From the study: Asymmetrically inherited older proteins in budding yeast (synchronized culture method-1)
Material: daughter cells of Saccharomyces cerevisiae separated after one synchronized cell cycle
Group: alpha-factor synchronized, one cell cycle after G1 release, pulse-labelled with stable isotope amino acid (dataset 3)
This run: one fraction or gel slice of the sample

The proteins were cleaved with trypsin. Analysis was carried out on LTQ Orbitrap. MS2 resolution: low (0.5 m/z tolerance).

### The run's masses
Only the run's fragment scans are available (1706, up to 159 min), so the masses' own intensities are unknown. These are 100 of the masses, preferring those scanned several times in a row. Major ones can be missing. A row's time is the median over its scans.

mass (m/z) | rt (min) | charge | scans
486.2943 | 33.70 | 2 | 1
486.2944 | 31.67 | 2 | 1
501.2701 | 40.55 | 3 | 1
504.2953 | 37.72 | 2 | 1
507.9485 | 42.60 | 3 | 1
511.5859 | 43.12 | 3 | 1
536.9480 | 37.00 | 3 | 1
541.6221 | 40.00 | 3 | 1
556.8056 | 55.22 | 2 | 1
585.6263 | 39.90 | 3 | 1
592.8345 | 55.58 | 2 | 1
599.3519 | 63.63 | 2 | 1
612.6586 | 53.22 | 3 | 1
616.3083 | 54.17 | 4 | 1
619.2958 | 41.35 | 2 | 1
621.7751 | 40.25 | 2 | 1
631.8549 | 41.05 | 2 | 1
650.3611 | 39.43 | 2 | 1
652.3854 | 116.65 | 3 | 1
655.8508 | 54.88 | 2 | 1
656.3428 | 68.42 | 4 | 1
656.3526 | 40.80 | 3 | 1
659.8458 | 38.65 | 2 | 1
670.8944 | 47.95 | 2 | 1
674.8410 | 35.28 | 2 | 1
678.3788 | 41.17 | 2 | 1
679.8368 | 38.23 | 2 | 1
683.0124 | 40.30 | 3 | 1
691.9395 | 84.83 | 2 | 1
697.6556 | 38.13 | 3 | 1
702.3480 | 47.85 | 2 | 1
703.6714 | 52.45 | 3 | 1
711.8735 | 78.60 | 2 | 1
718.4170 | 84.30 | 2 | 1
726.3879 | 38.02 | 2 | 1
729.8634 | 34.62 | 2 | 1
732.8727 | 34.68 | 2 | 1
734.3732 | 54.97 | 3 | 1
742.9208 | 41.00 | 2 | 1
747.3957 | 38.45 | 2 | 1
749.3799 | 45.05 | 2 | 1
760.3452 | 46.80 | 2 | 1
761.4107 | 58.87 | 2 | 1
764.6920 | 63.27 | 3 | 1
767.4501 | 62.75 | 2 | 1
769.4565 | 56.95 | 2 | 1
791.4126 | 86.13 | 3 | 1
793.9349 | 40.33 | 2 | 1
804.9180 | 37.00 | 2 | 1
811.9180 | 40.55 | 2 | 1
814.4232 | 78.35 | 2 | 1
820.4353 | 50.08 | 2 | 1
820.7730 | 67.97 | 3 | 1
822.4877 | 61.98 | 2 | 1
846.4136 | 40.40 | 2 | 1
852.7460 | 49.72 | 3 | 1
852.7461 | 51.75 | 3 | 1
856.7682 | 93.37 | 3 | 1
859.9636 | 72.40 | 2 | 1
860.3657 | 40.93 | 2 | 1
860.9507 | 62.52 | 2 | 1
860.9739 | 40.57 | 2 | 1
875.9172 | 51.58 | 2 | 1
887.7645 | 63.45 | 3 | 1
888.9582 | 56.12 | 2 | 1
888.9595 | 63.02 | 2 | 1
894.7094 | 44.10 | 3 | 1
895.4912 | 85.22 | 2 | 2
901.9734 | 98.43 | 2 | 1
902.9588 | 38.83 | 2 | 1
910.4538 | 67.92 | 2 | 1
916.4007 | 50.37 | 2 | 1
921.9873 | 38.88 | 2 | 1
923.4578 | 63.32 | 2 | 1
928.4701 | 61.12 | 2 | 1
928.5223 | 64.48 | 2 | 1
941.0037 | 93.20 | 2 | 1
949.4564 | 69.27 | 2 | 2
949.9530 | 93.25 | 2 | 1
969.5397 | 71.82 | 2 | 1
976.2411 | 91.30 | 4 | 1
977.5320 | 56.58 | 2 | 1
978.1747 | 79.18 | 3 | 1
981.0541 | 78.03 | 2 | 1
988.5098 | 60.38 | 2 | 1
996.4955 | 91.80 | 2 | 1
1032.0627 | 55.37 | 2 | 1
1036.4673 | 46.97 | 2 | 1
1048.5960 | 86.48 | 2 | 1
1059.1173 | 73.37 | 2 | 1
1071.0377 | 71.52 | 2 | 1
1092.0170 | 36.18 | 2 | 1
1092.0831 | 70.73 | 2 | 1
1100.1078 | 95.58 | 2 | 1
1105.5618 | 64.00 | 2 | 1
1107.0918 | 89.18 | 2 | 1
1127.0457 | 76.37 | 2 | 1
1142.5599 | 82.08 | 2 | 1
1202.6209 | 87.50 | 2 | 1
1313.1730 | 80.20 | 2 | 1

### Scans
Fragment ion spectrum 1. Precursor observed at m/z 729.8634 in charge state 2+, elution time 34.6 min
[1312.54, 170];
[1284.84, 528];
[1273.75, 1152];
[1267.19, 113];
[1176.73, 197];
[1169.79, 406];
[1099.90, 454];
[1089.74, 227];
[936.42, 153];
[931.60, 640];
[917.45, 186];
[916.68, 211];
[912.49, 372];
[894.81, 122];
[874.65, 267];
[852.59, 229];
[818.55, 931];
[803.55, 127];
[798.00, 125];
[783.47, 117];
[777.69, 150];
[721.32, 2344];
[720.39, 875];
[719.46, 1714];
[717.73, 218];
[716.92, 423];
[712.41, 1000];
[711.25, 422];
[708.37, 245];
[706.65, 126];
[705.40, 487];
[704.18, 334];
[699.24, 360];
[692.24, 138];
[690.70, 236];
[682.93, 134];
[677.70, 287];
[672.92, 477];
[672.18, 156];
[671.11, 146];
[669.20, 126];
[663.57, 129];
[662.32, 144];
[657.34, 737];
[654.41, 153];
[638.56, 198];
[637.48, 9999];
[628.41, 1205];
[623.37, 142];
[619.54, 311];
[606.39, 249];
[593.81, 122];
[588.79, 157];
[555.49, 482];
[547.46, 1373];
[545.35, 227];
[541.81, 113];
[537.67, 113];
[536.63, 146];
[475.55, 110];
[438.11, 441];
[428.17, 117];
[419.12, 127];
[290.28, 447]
Explained peaks: 290.28 is y2; 545.35 is y10^2+; 547.46 is y4; 628.41 is y12-18^2+; 637.48 is y12^2+; 672.92 is y13^2+; 719.46 is y6; 720.39 is y6 M+1; 721.32 is parent-18^2+; 818.55 is y7; 912.49 is b10; 931.60 is y8; 1089.74 is y10; 1169.79 is b12; 1273.75 is y12; 1284.84 is b13
Possible identities:
1. NAPSGTLVGDKEDR: 0.99

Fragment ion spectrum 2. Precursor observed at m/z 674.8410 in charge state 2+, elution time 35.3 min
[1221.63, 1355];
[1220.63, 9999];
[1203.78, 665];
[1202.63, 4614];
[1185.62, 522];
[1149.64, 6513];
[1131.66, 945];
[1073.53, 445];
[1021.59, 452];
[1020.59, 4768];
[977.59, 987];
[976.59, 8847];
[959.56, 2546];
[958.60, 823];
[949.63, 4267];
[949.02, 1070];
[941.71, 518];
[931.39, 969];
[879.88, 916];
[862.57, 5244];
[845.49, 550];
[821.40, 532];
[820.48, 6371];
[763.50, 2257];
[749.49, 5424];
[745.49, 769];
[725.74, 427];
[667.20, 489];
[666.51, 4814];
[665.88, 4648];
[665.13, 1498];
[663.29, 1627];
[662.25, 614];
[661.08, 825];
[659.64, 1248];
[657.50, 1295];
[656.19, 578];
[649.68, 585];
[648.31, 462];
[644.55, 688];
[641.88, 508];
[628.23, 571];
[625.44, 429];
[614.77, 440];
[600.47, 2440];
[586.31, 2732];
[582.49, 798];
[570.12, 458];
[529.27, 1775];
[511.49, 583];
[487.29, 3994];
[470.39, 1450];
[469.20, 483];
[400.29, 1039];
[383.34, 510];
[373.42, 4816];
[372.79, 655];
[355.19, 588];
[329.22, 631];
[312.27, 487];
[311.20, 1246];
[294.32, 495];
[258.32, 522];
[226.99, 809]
Explained peaks: 258.32 is y2-18; 311.20 is b3-18; 329.22 is b3; 355.19 is y3-18; 373.42 is y3; 383.34 is b4-17; 400.29 is b4; 470.39 is y4-17; 487.29 is y4; 529.27 is b5; 582.49 is b6-18; 586.31 is y5; 600.47 is b6; 665.88 is parent-18^2+; 745.49 is b7-18; 749.49 is y6; 763.50 is b7; 820.48 is y7; 821.40 is y7 M+1; 845.49 is b8-17; 862.57 is b8; 949.63 is y8; 958.60 is b9-18; 959.56 is b9-17; 976.59 is b9; 977.59 is b9 M+1; 1020.59 is y9; 1021.59 is y9 M+1; 1073.53 is b10; 1131.66 is y10-18; 1149.64 is y10; 1185.62 is b11-17; 1202.63 is b11; 1203.78 is b11 M+1; 1220.63 is y11; 1221.63 is y11 M+1
Possible identities:
1. KAEAEAYVNPEK: 0.99

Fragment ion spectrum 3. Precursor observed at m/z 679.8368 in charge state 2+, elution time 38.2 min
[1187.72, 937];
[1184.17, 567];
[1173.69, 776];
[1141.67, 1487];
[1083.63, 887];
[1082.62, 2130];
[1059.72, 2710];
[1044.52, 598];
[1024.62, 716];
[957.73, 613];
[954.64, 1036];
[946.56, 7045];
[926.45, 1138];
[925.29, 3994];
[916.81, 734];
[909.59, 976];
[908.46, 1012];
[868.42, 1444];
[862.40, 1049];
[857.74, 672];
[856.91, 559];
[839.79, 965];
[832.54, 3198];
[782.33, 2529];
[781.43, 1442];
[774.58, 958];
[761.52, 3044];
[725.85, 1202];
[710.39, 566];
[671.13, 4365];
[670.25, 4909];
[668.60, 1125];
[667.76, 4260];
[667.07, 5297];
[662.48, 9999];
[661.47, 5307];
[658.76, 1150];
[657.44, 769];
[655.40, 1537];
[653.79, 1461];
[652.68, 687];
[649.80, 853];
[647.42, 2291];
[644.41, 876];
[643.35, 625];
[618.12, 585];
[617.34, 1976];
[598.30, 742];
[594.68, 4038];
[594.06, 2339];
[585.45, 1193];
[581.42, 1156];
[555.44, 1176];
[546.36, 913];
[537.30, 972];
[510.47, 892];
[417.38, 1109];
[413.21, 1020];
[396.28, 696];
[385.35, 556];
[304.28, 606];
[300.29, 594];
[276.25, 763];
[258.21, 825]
Explained peaks: 300.29 is b3; 304.28 is y2; 385.35 is a4; 396.28 is b4-17; 413.21 is b4; 417.38 is y3; 510.47 is b5-17; 546.36 is y4; 581.42 is b6-17; 594.68 is y10^2+; 598.30 is b6; 647.42 is y5; 761.52 is y6; 832.54 is y7; 946.56 is y8; 1059.72 is y9; 1187.72 is y10
Possible identities:
1. GNQLNANTELER: 0.99

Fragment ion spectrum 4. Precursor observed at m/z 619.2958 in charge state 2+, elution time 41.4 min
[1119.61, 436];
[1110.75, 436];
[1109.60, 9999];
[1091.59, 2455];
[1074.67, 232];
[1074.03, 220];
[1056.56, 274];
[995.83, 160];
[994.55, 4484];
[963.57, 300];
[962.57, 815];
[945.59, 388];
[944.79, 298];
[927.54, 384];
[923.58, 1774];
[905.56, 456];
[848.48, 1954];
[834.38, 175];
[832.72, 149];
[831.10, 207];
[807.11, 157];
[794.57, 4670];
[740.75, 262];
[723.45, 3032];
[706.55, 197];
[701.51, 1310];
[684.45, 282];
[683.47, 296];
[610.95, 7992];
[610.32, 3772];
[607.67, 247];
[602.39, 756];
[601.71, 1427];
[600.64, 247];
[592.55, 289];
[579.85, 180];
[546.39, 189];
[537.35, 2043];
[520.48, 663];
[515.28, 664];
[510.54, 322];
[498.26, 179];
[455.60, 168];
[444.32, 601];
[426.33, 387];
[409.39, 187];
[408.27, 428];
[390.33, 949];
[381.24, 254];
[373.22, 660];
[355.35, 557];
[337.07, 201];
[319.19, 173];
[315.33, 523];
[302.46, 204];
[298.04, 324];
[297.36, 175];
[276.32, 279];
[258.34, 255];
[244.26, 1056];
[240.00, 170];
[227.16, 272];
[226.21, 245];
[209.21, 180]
Explained peaks: 226.21 is b2-18; 227.16 is b2-17; 244.26 is b2; 276.32 is y2; 315.33 is b3; 373.22 is y3-17; 390.33 is y3; 426.33 is b4-18; 444.32 is b4; 515.28 is b5; 537.35 is y4; 610.32 is parent-18^2+; 683.47 is b6-18; 701.51 is b6; 723.45 is y5; 794.57 is y6; 848.48 is b7; 905.56 is y7-18; 923.58 is y7; 945.59 is b8-17; 962.57 is b8; 963.57 is b8 M+1; 994.55 is y8; 1074.67 is b9-17; 1091.59 is b9; 1109.60 is y9; 1110.75 is y9 M+1
Possible identities:
1. KDAEAWFNEK: 0.99

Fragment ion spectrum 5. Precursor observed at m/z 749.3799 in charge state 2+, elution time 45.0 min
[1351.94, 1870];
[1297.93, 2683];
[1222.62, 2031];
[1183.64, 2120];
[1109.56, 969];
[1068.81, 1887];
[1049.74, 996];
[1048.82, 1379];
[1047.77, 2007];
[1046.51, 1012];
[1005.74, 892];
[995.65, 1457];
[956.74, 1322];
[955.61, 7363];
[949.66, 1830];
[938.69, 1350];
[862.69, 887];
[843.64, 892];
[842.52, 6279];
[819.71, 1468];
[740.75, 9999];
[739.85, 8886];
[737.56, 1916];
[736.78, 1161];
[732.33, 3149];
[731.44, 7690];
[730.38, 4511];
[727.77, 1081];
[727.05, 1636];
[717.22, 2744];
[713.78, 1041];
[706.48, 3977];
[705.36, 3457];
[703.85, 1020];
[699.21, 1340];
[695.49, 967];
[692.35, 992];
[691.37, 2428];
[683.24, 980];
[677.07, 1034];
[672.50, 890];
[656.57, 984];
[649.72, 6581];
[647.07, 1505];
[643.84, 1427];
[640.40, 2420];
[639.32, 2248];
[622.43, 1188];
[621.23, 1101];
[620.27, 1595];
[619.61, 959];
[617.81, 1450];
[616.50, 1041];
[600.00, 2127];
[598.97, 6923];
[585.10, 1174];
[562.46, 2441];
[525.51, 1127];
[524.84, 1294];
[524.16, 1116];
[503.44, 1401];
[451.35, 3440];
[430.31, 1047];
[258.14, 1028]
Explained peaks: 430.31 is b4; 503.44 is y4; 525.51 is b5-18; 622.43 is y5-18; 640.40 is y5; 649.72 is y11^2+; 656.57 is b6; 699.21 is y12^2+; 737.56 is y6-18; 740.75 is parent-18^2+; 842.52 is y7; 843.64 is y7 M+1; 955.61 is y8; 956.74 is y8 M+1; 995.65 is b9; 1068.81 is y9; 1109.56 is b10; 1183.64 is y10; 1222.62 is b11; 1297.93 is y11; 1351.94 is b12
Possible identities:
1. TVNDILSDHNIEK: 0.99

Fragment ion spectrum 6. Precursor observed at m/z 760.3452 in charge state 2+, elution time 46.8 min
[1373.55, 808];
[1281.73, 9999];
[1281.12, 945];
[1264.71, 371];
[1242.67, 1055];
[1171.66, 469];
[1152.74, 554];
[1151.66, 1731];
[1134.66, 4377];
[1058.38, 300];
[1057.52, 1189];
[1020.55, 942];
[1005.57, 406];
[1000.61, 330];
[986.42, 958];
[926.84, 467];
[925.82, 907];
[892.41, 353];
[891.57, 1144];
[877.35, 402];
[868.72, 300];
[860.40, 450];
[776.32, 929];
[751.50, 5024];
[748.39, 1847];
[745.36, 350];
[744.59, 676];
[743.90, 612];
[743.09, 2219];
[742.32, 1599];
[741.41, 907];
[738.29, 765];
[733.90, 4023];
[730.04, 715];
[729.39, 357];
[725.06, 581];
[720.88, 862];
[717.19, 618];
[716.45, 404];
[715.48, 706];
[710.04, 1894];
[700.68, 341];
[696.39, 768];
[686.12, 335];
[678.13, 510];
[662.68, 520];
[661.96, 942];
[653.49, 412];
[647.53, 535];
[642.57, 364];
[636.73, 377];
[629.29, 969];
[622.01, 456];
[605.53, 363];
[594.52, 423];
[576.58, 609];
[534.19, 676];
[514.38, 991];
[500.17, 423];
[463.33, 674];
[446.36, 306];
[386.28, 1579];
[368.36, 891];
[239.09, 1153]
Explained peaks: 239.09 is b2; 368.36 is b3-18; 386.28 is b3; 463.33 is y4; 500.17 is b4; 534.19 is y5; 629.29 is b5; 647.53 is y6; 710.04 is y12^2+; 751.50 is parent-18^2+; 776.32 is y7; 891.57 is y8; 892.41 is y8 M+1; 986.42 is b8; 1020.55 is y9; 1057.52 is b9; 1058.38 is b9 M+1; 1134.66 is y10; 1171.66 is b10; 1242.67 is b11; 1264.71 is y11-17; 1281.73 is y11; 1373.55 is b12
Possible identities:
1. THFNEDELANAMK: 0.99

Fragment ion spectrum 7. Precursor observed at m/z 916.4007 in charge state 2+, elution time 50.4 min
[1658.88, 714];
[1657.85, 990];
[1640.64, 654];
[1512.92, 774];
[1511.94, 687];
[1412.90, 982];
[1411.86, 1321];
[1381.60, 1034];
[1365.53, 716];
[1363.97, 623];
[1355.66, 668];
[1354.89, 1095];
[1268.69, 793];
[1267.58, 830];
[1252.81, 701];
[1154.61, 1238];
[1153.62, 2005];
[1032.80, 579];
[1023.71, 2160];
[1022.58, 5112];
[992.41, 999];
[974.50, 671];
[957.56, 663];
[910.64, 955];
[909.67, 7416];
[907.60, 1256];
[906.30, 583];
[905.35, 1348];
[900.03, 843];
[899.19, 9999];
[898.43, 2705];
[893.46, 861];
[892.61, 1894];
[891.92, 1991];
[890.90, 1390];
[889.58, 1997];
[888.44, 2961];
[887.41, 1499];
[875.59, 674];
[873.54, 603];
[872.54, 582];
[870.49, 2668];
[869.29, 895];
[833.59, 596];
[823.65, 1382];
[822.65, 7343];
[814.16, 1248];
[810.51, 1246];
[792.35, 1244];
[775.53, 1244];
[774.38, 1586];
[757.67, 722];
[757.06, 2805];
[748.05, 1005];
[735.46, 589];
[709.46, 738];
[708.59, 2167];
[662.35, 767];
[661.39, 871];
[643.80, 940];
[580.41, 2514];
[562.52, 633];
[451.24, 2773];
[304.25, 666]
Explained peaks: 304.25 is y2; 451.24 is y3; 562.52 is y4-18; 580.41 is y4; 661.39 is b7-18; 708.59 is y5; 709.46 is y5 M+1; 748.05 is y13-18^2+; 757.06 is y13^2+; 792.35 is b8-18; 810.51 is b8; 822.65 is y6; 823.65 is y6 M+1; 892.61 is y7-17; 893.46 is y7-17 M+1; 907.60 is parent-18^2+; 909.67 is y7; 910.64 is y7 M+1; 1022.58 is y8; 1023.71 is y8 M+1; 1153.62 is y9; 1154.61 is y9 M+1; 1252.81 is b12; 1267.58 is y10; 1268.69 is y10 M+1; 1354.89 is y11; 1381.60 is b13; 1411.86 is y12; 1412.90 is y12 M+1; 1511.94 is b14-17; 1512.92 is y13; 1640.64 is b15-17; 1657.85 is b15; 1658.88 is b15 M+1
Possible identities:
1. STMTGSNMISNQEFER: 0.99

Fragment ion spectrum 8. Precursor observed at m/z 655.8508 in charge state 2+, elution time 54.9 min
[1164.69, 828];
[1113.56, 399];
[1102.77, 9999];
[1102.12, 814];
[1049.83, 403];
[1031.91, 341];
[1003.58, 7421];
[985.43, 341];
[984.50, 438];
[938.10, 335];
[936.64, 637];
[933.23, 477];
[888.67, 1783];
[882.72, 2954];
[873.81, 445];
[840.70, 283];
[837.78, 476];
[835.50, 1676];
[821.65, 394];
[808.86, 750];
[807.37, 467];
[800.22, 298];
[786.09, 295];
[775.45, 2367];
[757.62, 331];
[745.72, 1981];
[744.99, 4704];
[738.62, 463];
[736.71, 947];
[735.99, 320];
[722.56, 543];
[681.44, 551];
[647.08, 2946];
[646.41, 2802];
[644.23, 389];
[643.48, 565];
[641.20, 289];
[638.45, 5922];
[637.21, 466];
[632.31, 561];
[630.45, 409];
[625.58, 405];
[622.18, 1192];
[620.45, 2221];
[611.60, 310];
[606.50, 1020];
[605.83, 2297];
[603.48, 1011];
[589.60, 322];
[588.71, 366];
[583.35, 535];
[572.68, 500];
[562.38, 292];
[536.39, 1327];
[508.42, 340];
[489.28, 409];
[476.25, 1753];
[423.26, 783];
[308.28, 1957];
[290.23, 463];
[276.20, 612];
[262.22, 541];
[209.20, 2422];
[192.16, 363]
Explained peaks: 209.20 is b2; 262.22 is y2; 290.23 is b3-18; 308.28 is b3; 423.26 is b4; 476.25 is y4; 508.42 is a5; 536.39 is b5; 620.45 is y11^2+; 646.41 is y6; 647.08 is parent-18^2+; 722.56 is b7; 775.45 is y7; 835.50 is b8; 888.67 is y8; 936.64 is b9; 1003.58 is y9; 1102.77 is y10; 1164.69 is b11
Possible identities:
1. AHVDLEGLTLDK: 0.99

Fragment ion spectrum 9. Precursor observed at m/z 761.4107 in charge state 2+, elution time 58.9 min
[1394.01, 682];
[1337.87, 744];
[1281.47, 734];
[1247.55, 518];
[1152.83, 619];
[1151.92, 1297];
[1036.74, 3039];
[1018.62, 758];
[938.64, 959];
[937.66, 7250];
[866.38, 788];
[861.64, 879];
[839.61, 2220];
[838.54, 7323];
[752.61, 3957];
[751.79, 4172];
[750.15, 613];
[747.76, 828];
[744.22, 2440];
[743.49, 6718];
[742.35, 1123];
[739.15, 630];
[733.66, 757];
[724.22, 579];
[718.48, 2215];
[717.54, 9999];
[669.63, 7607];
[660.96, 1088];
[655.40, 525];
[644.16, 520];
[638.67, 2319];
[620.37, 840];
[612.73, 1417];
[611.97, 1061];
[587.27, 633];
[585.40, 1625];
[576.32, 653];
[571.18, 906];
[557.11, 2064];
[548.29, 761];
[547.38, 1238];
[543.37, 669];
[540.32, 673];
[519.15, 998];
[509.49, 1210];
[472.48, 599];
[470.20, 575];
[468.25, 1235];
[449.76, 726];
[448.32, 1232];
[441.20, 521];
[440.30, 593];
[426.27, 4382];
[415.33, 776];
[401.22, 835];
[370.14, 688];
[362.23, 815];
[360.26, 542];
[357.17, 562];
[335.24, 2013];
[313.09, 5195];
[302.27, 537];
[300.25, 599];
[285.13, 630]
Explained peaks: 300.25 is b3; 362.23 is y3; 468.25 is b5-18; 509.49 is y4; 519.15 is y9^2+; 585.40 is b6; 611.97 is y11^2+; 620.37 is y5-18; 638.67 is y5; 669.63 is y12^2+; 733.66 is y6-18; 838.54 is y7; 839.61 is y7 M+1; 937.66 is y8; 938.64 is y8 M+1; 1018.62 is y9-18; 1036.74 is y9; 1151.92 is y10; 1152.83 is y10 M+1; 1337.87 is y12
Possible identities:
1. ALDADVVSIEFSKK: 0.99

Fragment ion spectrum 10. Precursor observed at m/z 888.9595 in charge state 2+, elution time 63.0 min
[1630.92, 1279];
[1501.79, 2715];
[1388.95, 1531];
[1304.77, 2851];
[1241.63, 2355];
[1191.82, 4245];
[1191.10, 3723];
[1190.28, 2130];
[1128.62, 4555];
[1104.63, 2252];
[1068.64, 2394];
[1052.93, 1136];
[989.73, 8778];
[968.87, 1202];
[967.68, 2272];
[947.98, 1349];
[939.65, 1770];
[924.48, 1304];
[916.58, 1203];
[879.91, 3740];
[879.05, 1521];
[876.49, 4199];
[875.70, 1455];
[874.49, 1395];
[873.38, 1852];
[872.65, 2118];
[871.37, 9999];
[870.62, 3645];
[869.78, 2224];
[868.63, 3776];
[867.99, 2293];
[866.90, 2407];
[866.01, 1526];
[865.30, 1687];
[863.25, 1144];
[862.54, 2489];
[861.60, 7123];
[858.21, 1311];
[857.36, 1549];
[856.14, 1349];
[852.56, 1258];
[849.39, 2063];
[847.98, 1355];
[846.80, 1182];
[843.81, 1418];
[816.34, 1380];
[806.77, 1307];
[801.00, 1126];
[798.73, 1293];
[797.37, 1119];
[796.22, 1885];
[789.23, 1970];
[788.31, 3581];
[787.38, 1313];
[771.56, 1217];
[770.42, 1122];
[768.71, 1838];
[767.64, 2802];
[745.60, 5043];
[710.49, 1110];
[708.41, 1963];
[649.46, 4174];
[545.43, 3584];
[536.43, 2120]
Explained peaks: 536.43 is y4; 649.46 is y5; 745.60 is y13^2+; 770.42 is b7-18; 788.31 is b7; 789.23 is b7 M+1; 796.22 is y14^2+; 861.60 is y7; 862.54 is y7 M+1; 879.91 is parent-18^2+; 916.58 is b8; 989.73 is y8; 1104.63 is y9; 1128.62 is b10; 1191.82 is y10; 1241.63 is b11; 1304.77 is y11; 1501.79 is b13; 1630.92 is b14
Possible identities:
1. WTGQLSDKPDIFLEK: 0.99

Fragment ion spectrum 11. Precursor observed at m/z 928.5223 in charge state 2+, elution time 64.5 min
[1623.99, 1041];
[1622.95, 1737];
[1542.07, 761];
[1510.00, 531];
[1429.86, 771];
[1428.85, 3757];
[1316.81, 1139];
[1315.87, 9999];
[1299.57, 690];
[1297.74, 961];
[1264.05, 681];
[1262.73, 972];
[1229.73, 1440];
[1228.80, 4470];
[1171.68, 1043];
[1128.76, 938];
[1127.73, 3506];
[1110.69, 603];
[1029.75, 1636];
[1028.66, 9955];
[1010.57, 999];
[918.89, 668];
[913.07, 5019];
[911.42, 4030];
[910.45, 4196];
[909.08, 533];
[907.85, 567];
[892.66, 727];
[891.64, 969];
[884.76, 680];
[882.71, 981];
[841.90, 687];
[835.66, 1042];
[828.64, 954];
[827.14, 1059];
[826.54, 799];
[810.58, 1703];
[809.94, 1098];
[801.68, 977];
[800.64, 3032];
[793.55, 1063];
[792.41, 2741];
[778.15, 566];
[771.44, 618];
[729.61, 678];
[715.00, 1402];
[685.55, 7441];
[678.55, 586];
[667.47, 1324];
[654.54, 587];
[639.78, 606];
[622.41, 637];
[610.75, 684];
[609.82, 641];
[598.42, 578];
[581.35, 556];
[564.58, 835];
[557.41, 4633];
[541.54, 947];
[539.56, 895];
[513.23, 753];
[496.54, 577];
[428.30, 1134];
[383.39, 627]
Explained peaks: 428.30 is b4; 513.23 is a5; 541.54 is b5; 557.41 is y5; 564.58 is y10^2+; 667.47 is y6-18; 685.55 is y6; 715.00 is y13^2+; 729.61 is b7; 771.44 is y14^2+; 800.64 is y7; 801.68 is y7 M+1; 810.58 is b8-18; 826.54 is y15-18^2+; 828.64 is b8; 835.66 is y15^2+; 1010.57 is y9-18; 1028.66 is y9; 1029.75 is y9 M+1; 1110.69 is y10-17; 1127.73 is y10; 1128.76 is y10 M+1; 1171.68 is b11; 1228.80 is y11; 1229.73 is y11 M+1; 1297.74 is y12-18; 1315.87 is y12; 1316.81 is y12 M+1; 1428.85 is y13; 1429.86 is y13 M+1; 1510.00 is b14; 1542.07 is y14; 1622.95 is b15; 1623.99 is b15 M+1
Possible identities:
1. GEQILSTVVEDKPLLSK: 0.99

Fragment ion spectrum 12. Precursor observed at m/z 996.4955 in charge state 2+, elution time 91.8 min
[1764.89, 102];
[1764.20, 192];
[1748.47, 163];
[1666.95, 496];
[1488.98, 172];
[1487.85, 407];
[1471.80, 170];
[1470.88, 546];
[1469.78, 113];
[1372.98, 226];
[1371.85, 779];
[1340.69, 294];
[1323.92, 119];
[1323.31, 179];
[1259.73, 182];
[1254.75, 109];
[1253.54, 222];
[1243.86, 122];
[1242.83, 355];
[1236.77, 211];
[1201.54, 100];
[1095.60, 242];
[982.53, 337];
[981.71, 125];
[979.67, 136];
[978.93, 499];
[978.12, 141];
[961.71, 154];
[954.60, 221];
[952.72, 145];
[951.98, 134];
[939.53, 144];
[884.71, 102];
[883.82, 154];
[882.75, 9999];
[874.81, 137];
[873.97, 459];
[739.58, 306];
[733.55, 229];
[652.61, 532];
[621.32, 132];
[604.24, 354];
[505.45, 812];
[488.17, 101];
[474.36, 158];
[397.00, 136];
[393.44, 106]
Explained peaks: 505.45 is y4 or b5-17; 604.24 is b6-17; 652.61 is y5; 733.55 is b7-17; 739.58 is y6; 882.75 is y15^2+; 982.53 is y8; 1095.60 is y9; 1236.77 is b11-17; 1242.83 is y10; 1243.86 is y10 M+1; 1253.54 is b11; 1340.69 is b12; 1371.85 is y11; 1372.98 is y11 M+1; 1487.85 is b13; 1488.98 is b13 M+1; 1666.95 is y14
Possible identities:
1. NNPPVVEFINESFPNFK: 0.99

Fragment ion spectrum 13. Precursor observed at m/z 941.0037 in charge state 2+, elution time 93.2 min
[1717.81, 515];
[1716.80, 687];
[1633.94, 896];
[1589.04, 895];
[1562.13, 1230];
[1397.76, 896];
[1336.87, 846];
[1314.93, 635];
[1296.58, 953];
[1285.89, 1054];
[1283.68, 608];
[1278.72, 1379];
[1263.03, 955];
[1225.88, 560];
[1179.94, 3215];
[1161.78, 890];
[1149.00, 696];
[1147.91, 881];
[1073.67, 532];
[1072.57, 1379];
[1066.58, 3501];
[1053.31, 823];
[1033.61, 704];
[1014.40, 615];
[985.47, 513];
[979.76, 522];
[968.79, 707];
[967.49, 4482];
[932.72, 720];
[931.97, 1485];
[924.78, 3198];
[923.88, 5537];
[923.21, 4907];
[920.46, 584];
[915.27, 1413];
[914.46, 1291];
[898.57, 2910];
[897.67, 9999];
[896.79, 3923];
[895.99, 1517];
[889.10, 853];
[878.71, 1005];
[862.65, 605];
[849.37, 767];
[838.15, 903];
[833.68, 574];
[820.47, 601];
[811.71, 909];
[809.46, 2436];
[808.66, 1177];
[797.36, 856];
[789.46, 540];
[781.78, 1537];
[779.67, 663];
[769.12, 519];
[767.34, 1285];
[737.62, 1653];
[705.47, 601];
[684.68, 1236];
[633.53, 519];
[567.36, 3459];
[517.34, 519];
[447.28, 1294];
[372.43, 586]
Explained peaks: 567.36 is y5; 781.78 is y15^2+; 797.36 is b8-18; 809.46 is y7; 896.79 is y8 or b9-18; 914.46 is b9; 931.97 is parent-18^2+; 967.49 is y9; 985.47 is b10; 1066.58 is y10; 1072.57 is b11; 1073.67 is b11 M+1; 1161.78 is y11-18; 1179.94 is y11; 1278.72 is y12; 1296.58 is b13-18; 1314.93 is b13; 1562.13 is y15; 1589.04 is b15-18
Possible identities:
1. FTAPSVVLVASELYEGAK: 0.90

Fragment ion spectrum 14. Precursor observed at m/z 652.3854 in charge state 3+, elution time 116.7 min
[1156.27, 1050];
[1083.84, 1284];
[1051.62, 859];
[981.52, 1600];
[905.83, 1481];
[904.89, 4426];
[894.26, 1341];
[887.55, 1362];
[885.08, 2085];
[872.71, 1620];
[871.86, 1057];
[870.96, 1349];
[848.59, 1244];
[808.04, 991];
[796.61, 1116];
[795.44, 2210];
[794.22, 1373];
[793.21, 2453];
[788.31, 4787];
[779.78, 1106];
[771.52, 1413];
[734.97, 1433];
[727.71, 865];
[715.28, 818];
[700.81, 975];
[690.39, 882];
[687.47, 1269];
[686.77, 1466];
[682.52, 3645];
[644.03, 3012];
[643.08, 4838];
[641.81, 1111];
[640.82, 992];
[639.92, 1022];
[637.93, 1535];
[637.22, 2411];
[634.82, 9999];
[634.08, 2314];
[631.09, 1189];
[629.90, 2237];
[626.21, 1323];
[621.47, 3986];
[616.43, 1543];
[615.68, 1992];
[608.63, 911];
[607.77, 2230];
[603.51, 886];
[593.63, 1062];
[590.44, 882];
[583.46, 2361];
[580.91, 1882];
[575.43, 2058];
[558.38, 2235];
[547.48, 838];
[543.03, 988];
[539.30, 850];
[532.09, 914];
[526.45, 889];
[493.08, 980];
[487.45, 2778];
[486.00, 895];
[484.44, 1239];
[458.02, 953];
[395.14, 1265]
Explained peaks: 484.44 is b5; 487.45 is y4; 558.38 is y5; 580.91 is y11^2+; 583.46 is b6; 634.82 is b13^2+; 682.52 is b7; 687.47 is y6; 734.97 is b15^2+; 788.31 is y7; 793.21 is y15^2+; 795.44 is b8; 796.61 is b8 M+1; 848.59 is b17^2+; 885.08 is y17^2+; 887.55 is y8; 904.89 is b18^2+; 981.52 is b10
Possible identities:
1. GEALLVVLVSSVTEANIIK: 0.99

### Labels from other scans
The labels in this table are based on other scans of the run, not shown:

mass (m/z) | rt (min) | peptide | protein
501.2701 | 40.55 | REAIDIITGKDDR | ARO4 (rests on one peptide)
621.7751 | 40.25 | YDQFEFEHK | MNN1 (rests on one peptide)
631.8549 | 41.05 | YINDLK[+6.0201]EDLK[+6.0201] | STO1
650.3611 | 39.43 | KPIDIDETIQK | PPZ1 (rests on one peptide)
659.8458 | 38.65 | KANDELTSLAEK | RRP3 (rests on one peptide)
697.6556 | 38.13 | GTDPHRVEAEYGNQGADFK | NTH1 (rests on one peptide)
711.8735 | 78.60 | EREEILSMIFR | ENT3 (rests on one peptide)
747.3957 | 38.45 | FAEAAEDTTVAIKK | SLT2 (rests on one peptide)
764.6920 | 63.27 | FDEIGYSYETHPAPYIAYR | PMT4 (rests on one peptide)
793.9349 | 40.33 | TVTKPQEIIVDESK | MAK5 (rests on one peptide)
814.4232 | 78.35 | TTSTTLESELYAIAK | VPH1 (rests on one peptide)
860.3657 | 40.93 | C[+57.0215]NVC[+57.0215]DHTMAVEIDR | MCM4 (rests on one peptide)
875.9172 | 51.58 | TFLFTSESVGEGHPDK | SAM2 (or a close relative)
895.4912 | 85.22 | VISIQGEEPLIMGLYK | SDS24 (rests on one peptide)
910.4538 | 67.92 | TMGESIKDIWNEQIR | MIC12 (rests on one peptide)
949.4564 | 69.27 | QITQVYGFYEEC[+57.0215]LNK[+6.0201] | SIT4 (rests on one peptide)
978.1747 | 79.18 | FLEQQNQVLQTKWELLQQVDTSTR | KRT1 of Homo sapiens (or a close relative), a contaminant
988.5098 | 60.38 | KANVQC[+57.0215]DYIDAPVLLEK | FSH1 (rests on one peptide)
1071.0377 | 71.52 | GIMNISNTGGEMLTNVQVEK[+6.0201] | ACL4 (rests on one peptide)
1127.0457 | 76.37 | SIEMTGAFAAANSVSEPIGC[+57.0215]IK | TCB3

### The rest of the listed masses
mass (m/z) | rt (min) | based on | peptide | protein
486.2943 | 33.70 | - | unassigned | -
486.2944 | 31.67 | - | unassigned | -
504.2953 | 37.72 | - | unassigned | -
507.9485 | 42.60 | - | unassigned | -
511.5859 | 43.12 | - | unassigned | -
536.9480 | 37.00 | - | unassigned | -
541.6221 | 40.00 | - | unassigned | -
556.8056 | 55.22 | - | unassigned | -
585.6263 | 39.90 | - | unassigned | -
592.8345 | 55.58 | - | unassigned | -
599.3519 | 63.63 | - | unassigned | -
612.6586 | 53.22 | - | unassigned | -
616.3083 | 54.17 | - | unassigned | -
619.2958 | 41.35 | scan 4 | KDAEAWFNEK | KRT10 of Homo sapiens (or a close relative), a contaminant
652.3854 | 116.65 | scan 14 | GEALLVVLVSSVTEANIIK | RPS12
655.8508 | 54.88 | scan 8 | AHVDLEGLTLDK | ARG1
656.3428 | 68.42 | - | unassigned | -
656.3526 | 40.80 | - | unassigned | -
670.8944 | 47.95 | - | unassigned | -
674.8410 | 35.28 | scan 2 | KAEAEAYVNPEK | STI1
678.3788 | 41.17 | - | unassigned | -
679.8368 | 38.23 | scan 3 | GNQLNANTELER | RSP5
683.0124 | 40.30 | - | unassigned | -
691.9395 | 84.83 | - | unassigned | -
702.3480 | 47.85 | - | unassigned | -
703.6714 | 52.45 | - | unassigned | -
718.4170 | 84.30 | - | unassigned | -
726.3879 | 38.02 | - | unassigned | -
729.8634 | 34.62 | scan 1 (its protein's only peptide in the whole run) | NAPSGTLVGDKEDR | KES1 (rests on one peptide)
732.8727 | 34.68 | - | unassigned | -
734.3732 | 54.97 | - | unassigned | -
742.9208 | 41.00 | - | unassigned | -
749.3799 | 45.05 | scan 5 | TVNDILSDHNIEK | SER33
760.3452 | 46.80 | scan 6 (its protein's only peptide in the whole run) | THFNEDELANAMK | RGD2 (rests on one peptide)
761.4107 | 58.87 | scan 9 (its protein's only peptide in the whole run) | ALDADVVSIEFSKK | MET6 (rests on one peptide)
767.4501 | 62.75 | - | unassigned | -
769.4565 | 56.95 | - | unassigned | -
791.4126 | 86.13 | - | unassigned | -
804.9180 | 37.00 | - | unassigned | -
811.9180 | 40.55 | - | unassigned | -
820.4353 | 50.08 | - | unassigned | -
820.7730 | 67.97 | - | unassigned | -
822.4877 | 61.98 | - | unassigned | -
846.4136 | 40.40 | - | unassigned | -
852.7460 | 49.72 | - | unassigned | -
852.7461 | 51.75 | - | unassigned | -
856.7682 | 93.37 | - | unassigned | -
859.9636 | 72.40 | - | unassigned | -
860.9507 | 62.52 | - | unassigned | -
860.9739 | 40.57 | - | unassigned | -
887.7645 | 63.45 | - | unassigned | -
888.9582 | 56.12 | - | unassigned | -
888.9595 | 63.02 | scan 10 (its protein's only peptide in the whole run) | WTGQLSDKPDIFLEK | VTC2 (rests on one peptide)
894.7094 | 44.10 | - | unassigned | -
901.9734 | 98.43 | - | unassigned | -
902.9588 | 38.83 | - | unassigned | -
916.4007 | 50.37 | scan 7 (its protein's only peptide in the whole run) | STMTGSNMISNQEFER | PAN1 (rests on one peptide)
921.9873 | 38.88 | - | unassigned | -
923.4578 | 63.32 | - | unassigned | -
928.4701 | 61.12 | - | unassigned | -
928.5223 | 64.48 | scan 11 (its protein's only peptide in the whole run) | GEQILSTVVEDKPLLSK | SMB1 (rests on one peptide)
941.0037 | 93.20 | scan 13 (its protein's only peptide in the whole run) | FTAPSVVLVASELYEGAK | CFT1 (rests on one peptide)
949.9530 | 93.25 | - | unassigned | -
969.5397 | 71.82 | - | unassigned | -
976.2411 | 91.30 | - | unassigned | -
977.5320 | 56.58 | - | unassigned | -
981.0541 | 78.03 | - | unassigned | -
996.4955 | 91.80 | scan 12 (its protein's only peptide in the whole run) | NNPPVVEFINESFPNFK | SIL1 (rests on one peptide)
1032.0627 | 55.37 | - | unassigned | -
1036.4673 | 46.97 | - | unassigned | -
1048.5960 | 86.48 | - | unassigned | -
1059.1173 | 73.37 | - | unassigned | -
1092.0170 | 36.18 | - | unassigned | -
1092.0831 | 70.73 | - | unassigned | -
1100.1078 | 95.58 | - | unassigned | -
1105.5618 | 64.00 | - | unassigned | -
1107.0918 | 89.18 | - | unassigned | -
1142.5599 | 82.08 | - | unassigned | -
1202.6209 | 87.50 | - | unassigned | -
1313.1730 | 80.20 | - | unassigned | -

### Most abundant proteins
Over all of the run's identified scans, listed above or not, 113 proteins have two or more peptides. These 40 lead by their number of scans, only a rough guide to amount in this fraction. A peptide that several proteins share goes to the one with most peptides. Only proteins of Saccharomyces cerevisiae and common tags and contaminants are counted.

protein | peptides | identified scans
Glyceraldehyde-3-phosphate dehydrogenase 3 (TDH3, P00359) | 4 | 51
Elongation factor 3A (YEF3, P16521) | 4 | 40
Alcohol dehydrogenase 1 (ADH1, P00330) | 3 | 40
Heat shock protein SSA2 (SSA2, P10592) | 7 | 30
ATP-dependent RNA helicase eIF4A (TIF1, P10081) | 2 | 27
Phosphoglycerate kinase (PGK1, P00560) | 2 | 23
Triosephosphate isomerase (TPI1, P00942) | 2 | 21
Small ribosomal subunit protein uS9A (RPS16A, P0CX51) | 3 | 19
Fatty acid synthase subunit beta (FAS1, P07149) | 4 | 15
Pyruvate decarboxylase isozyme 1 (PDC1, P06169) | 3 | 15
Glucose-6-phosphate isomerase (PGI1, P12709) | 2 | 13
Fatty acid synthase subunit alpha (FAS2, P19097) | 10 | 11
Enolase 2 (ENO2, P00925) | 4 | 11
Actin (ACT1, P60010) | 2 | 11
Ribosome-associated molecular chaperone SSB2 (SSB2, P40150) (or a close relative) | 5 | 9
Acetyl-CoA carboxylase (ACC1, Q00955) | 5 | 8
Valine--tRNA ligase, mitochondrial (VAS1, P07806) | 6 | 7
Heat shock protein homolog SSE1 (SSE1, P32589) | 4 | 7
Peptidyl-prolyl cis-trans isomerase D (CPR5, P35176) | 3 | 7
Long-chain-fatty-acid--CoA ligase 1 (FAA1, P30624) | 5 | 6
Alanine--tRNA ligase, mitochondrial (ALA1, P40825) | 4 | 6
Heat shock protein STI1 (STI1, P15705) | 4 | 6
ATP-dependent molecular chaperone HSC82 (HSC82, P15108) | 3 | 6
Elongation factor 1-alpha (TEF1, P02994) | 2 | 6
Small ribosomal subunit protein eS12 (RPS12, P48589) | 2 | 6
Small ribosomal subunit protein uS8A (RPS22A, P0C0W1) (or a close relative) | 2 | 6
Polyadenylate-binding protein, cytoplasmic and nuclear (PAB1, P04147) | 3 | 5
Import motor subunit, mitochondrial (SSC1, P0CS90) | 2 | 5
6-phosphogluconate dehydrogenase, decarboxylating 1 (GND1, P38720) | 3 | 4
S-adenosylmethionine synthase 2 (SAM2, P19358) | 3 | 4
Elongation factor 2 (EFT1, P32324) | 3 | 4
Ketol-acid reductoisomerase, mitochondrial (ILV5, P06168) | 3 | 4
Ubiquitin-activating enzyme E1 1 (UBA1, P22515) | 3 | 4
Phenylalanine--tRNA ligase beta subunit (FRS1, P15624) | 3 | 4
Putative proline--tRNA ligase YHR020W (YHR020W, P38708) | 2 | 4
Inosine-5'-monophosphate dehydrogenase 3 (IMD3, P50095) | 2 | 4
Mannose-6-phosphate isomerase (PMI40, P29952) | 2 | 4
DNA-directed RNA polymerase II subunit RPB1 (RPO21, P04050) | 3 | 3
Tricalbin-3 (TCB3, Q03640) | 3 | 3
Importin subunit beta-4 (KAP123, P40069) | 3 | 3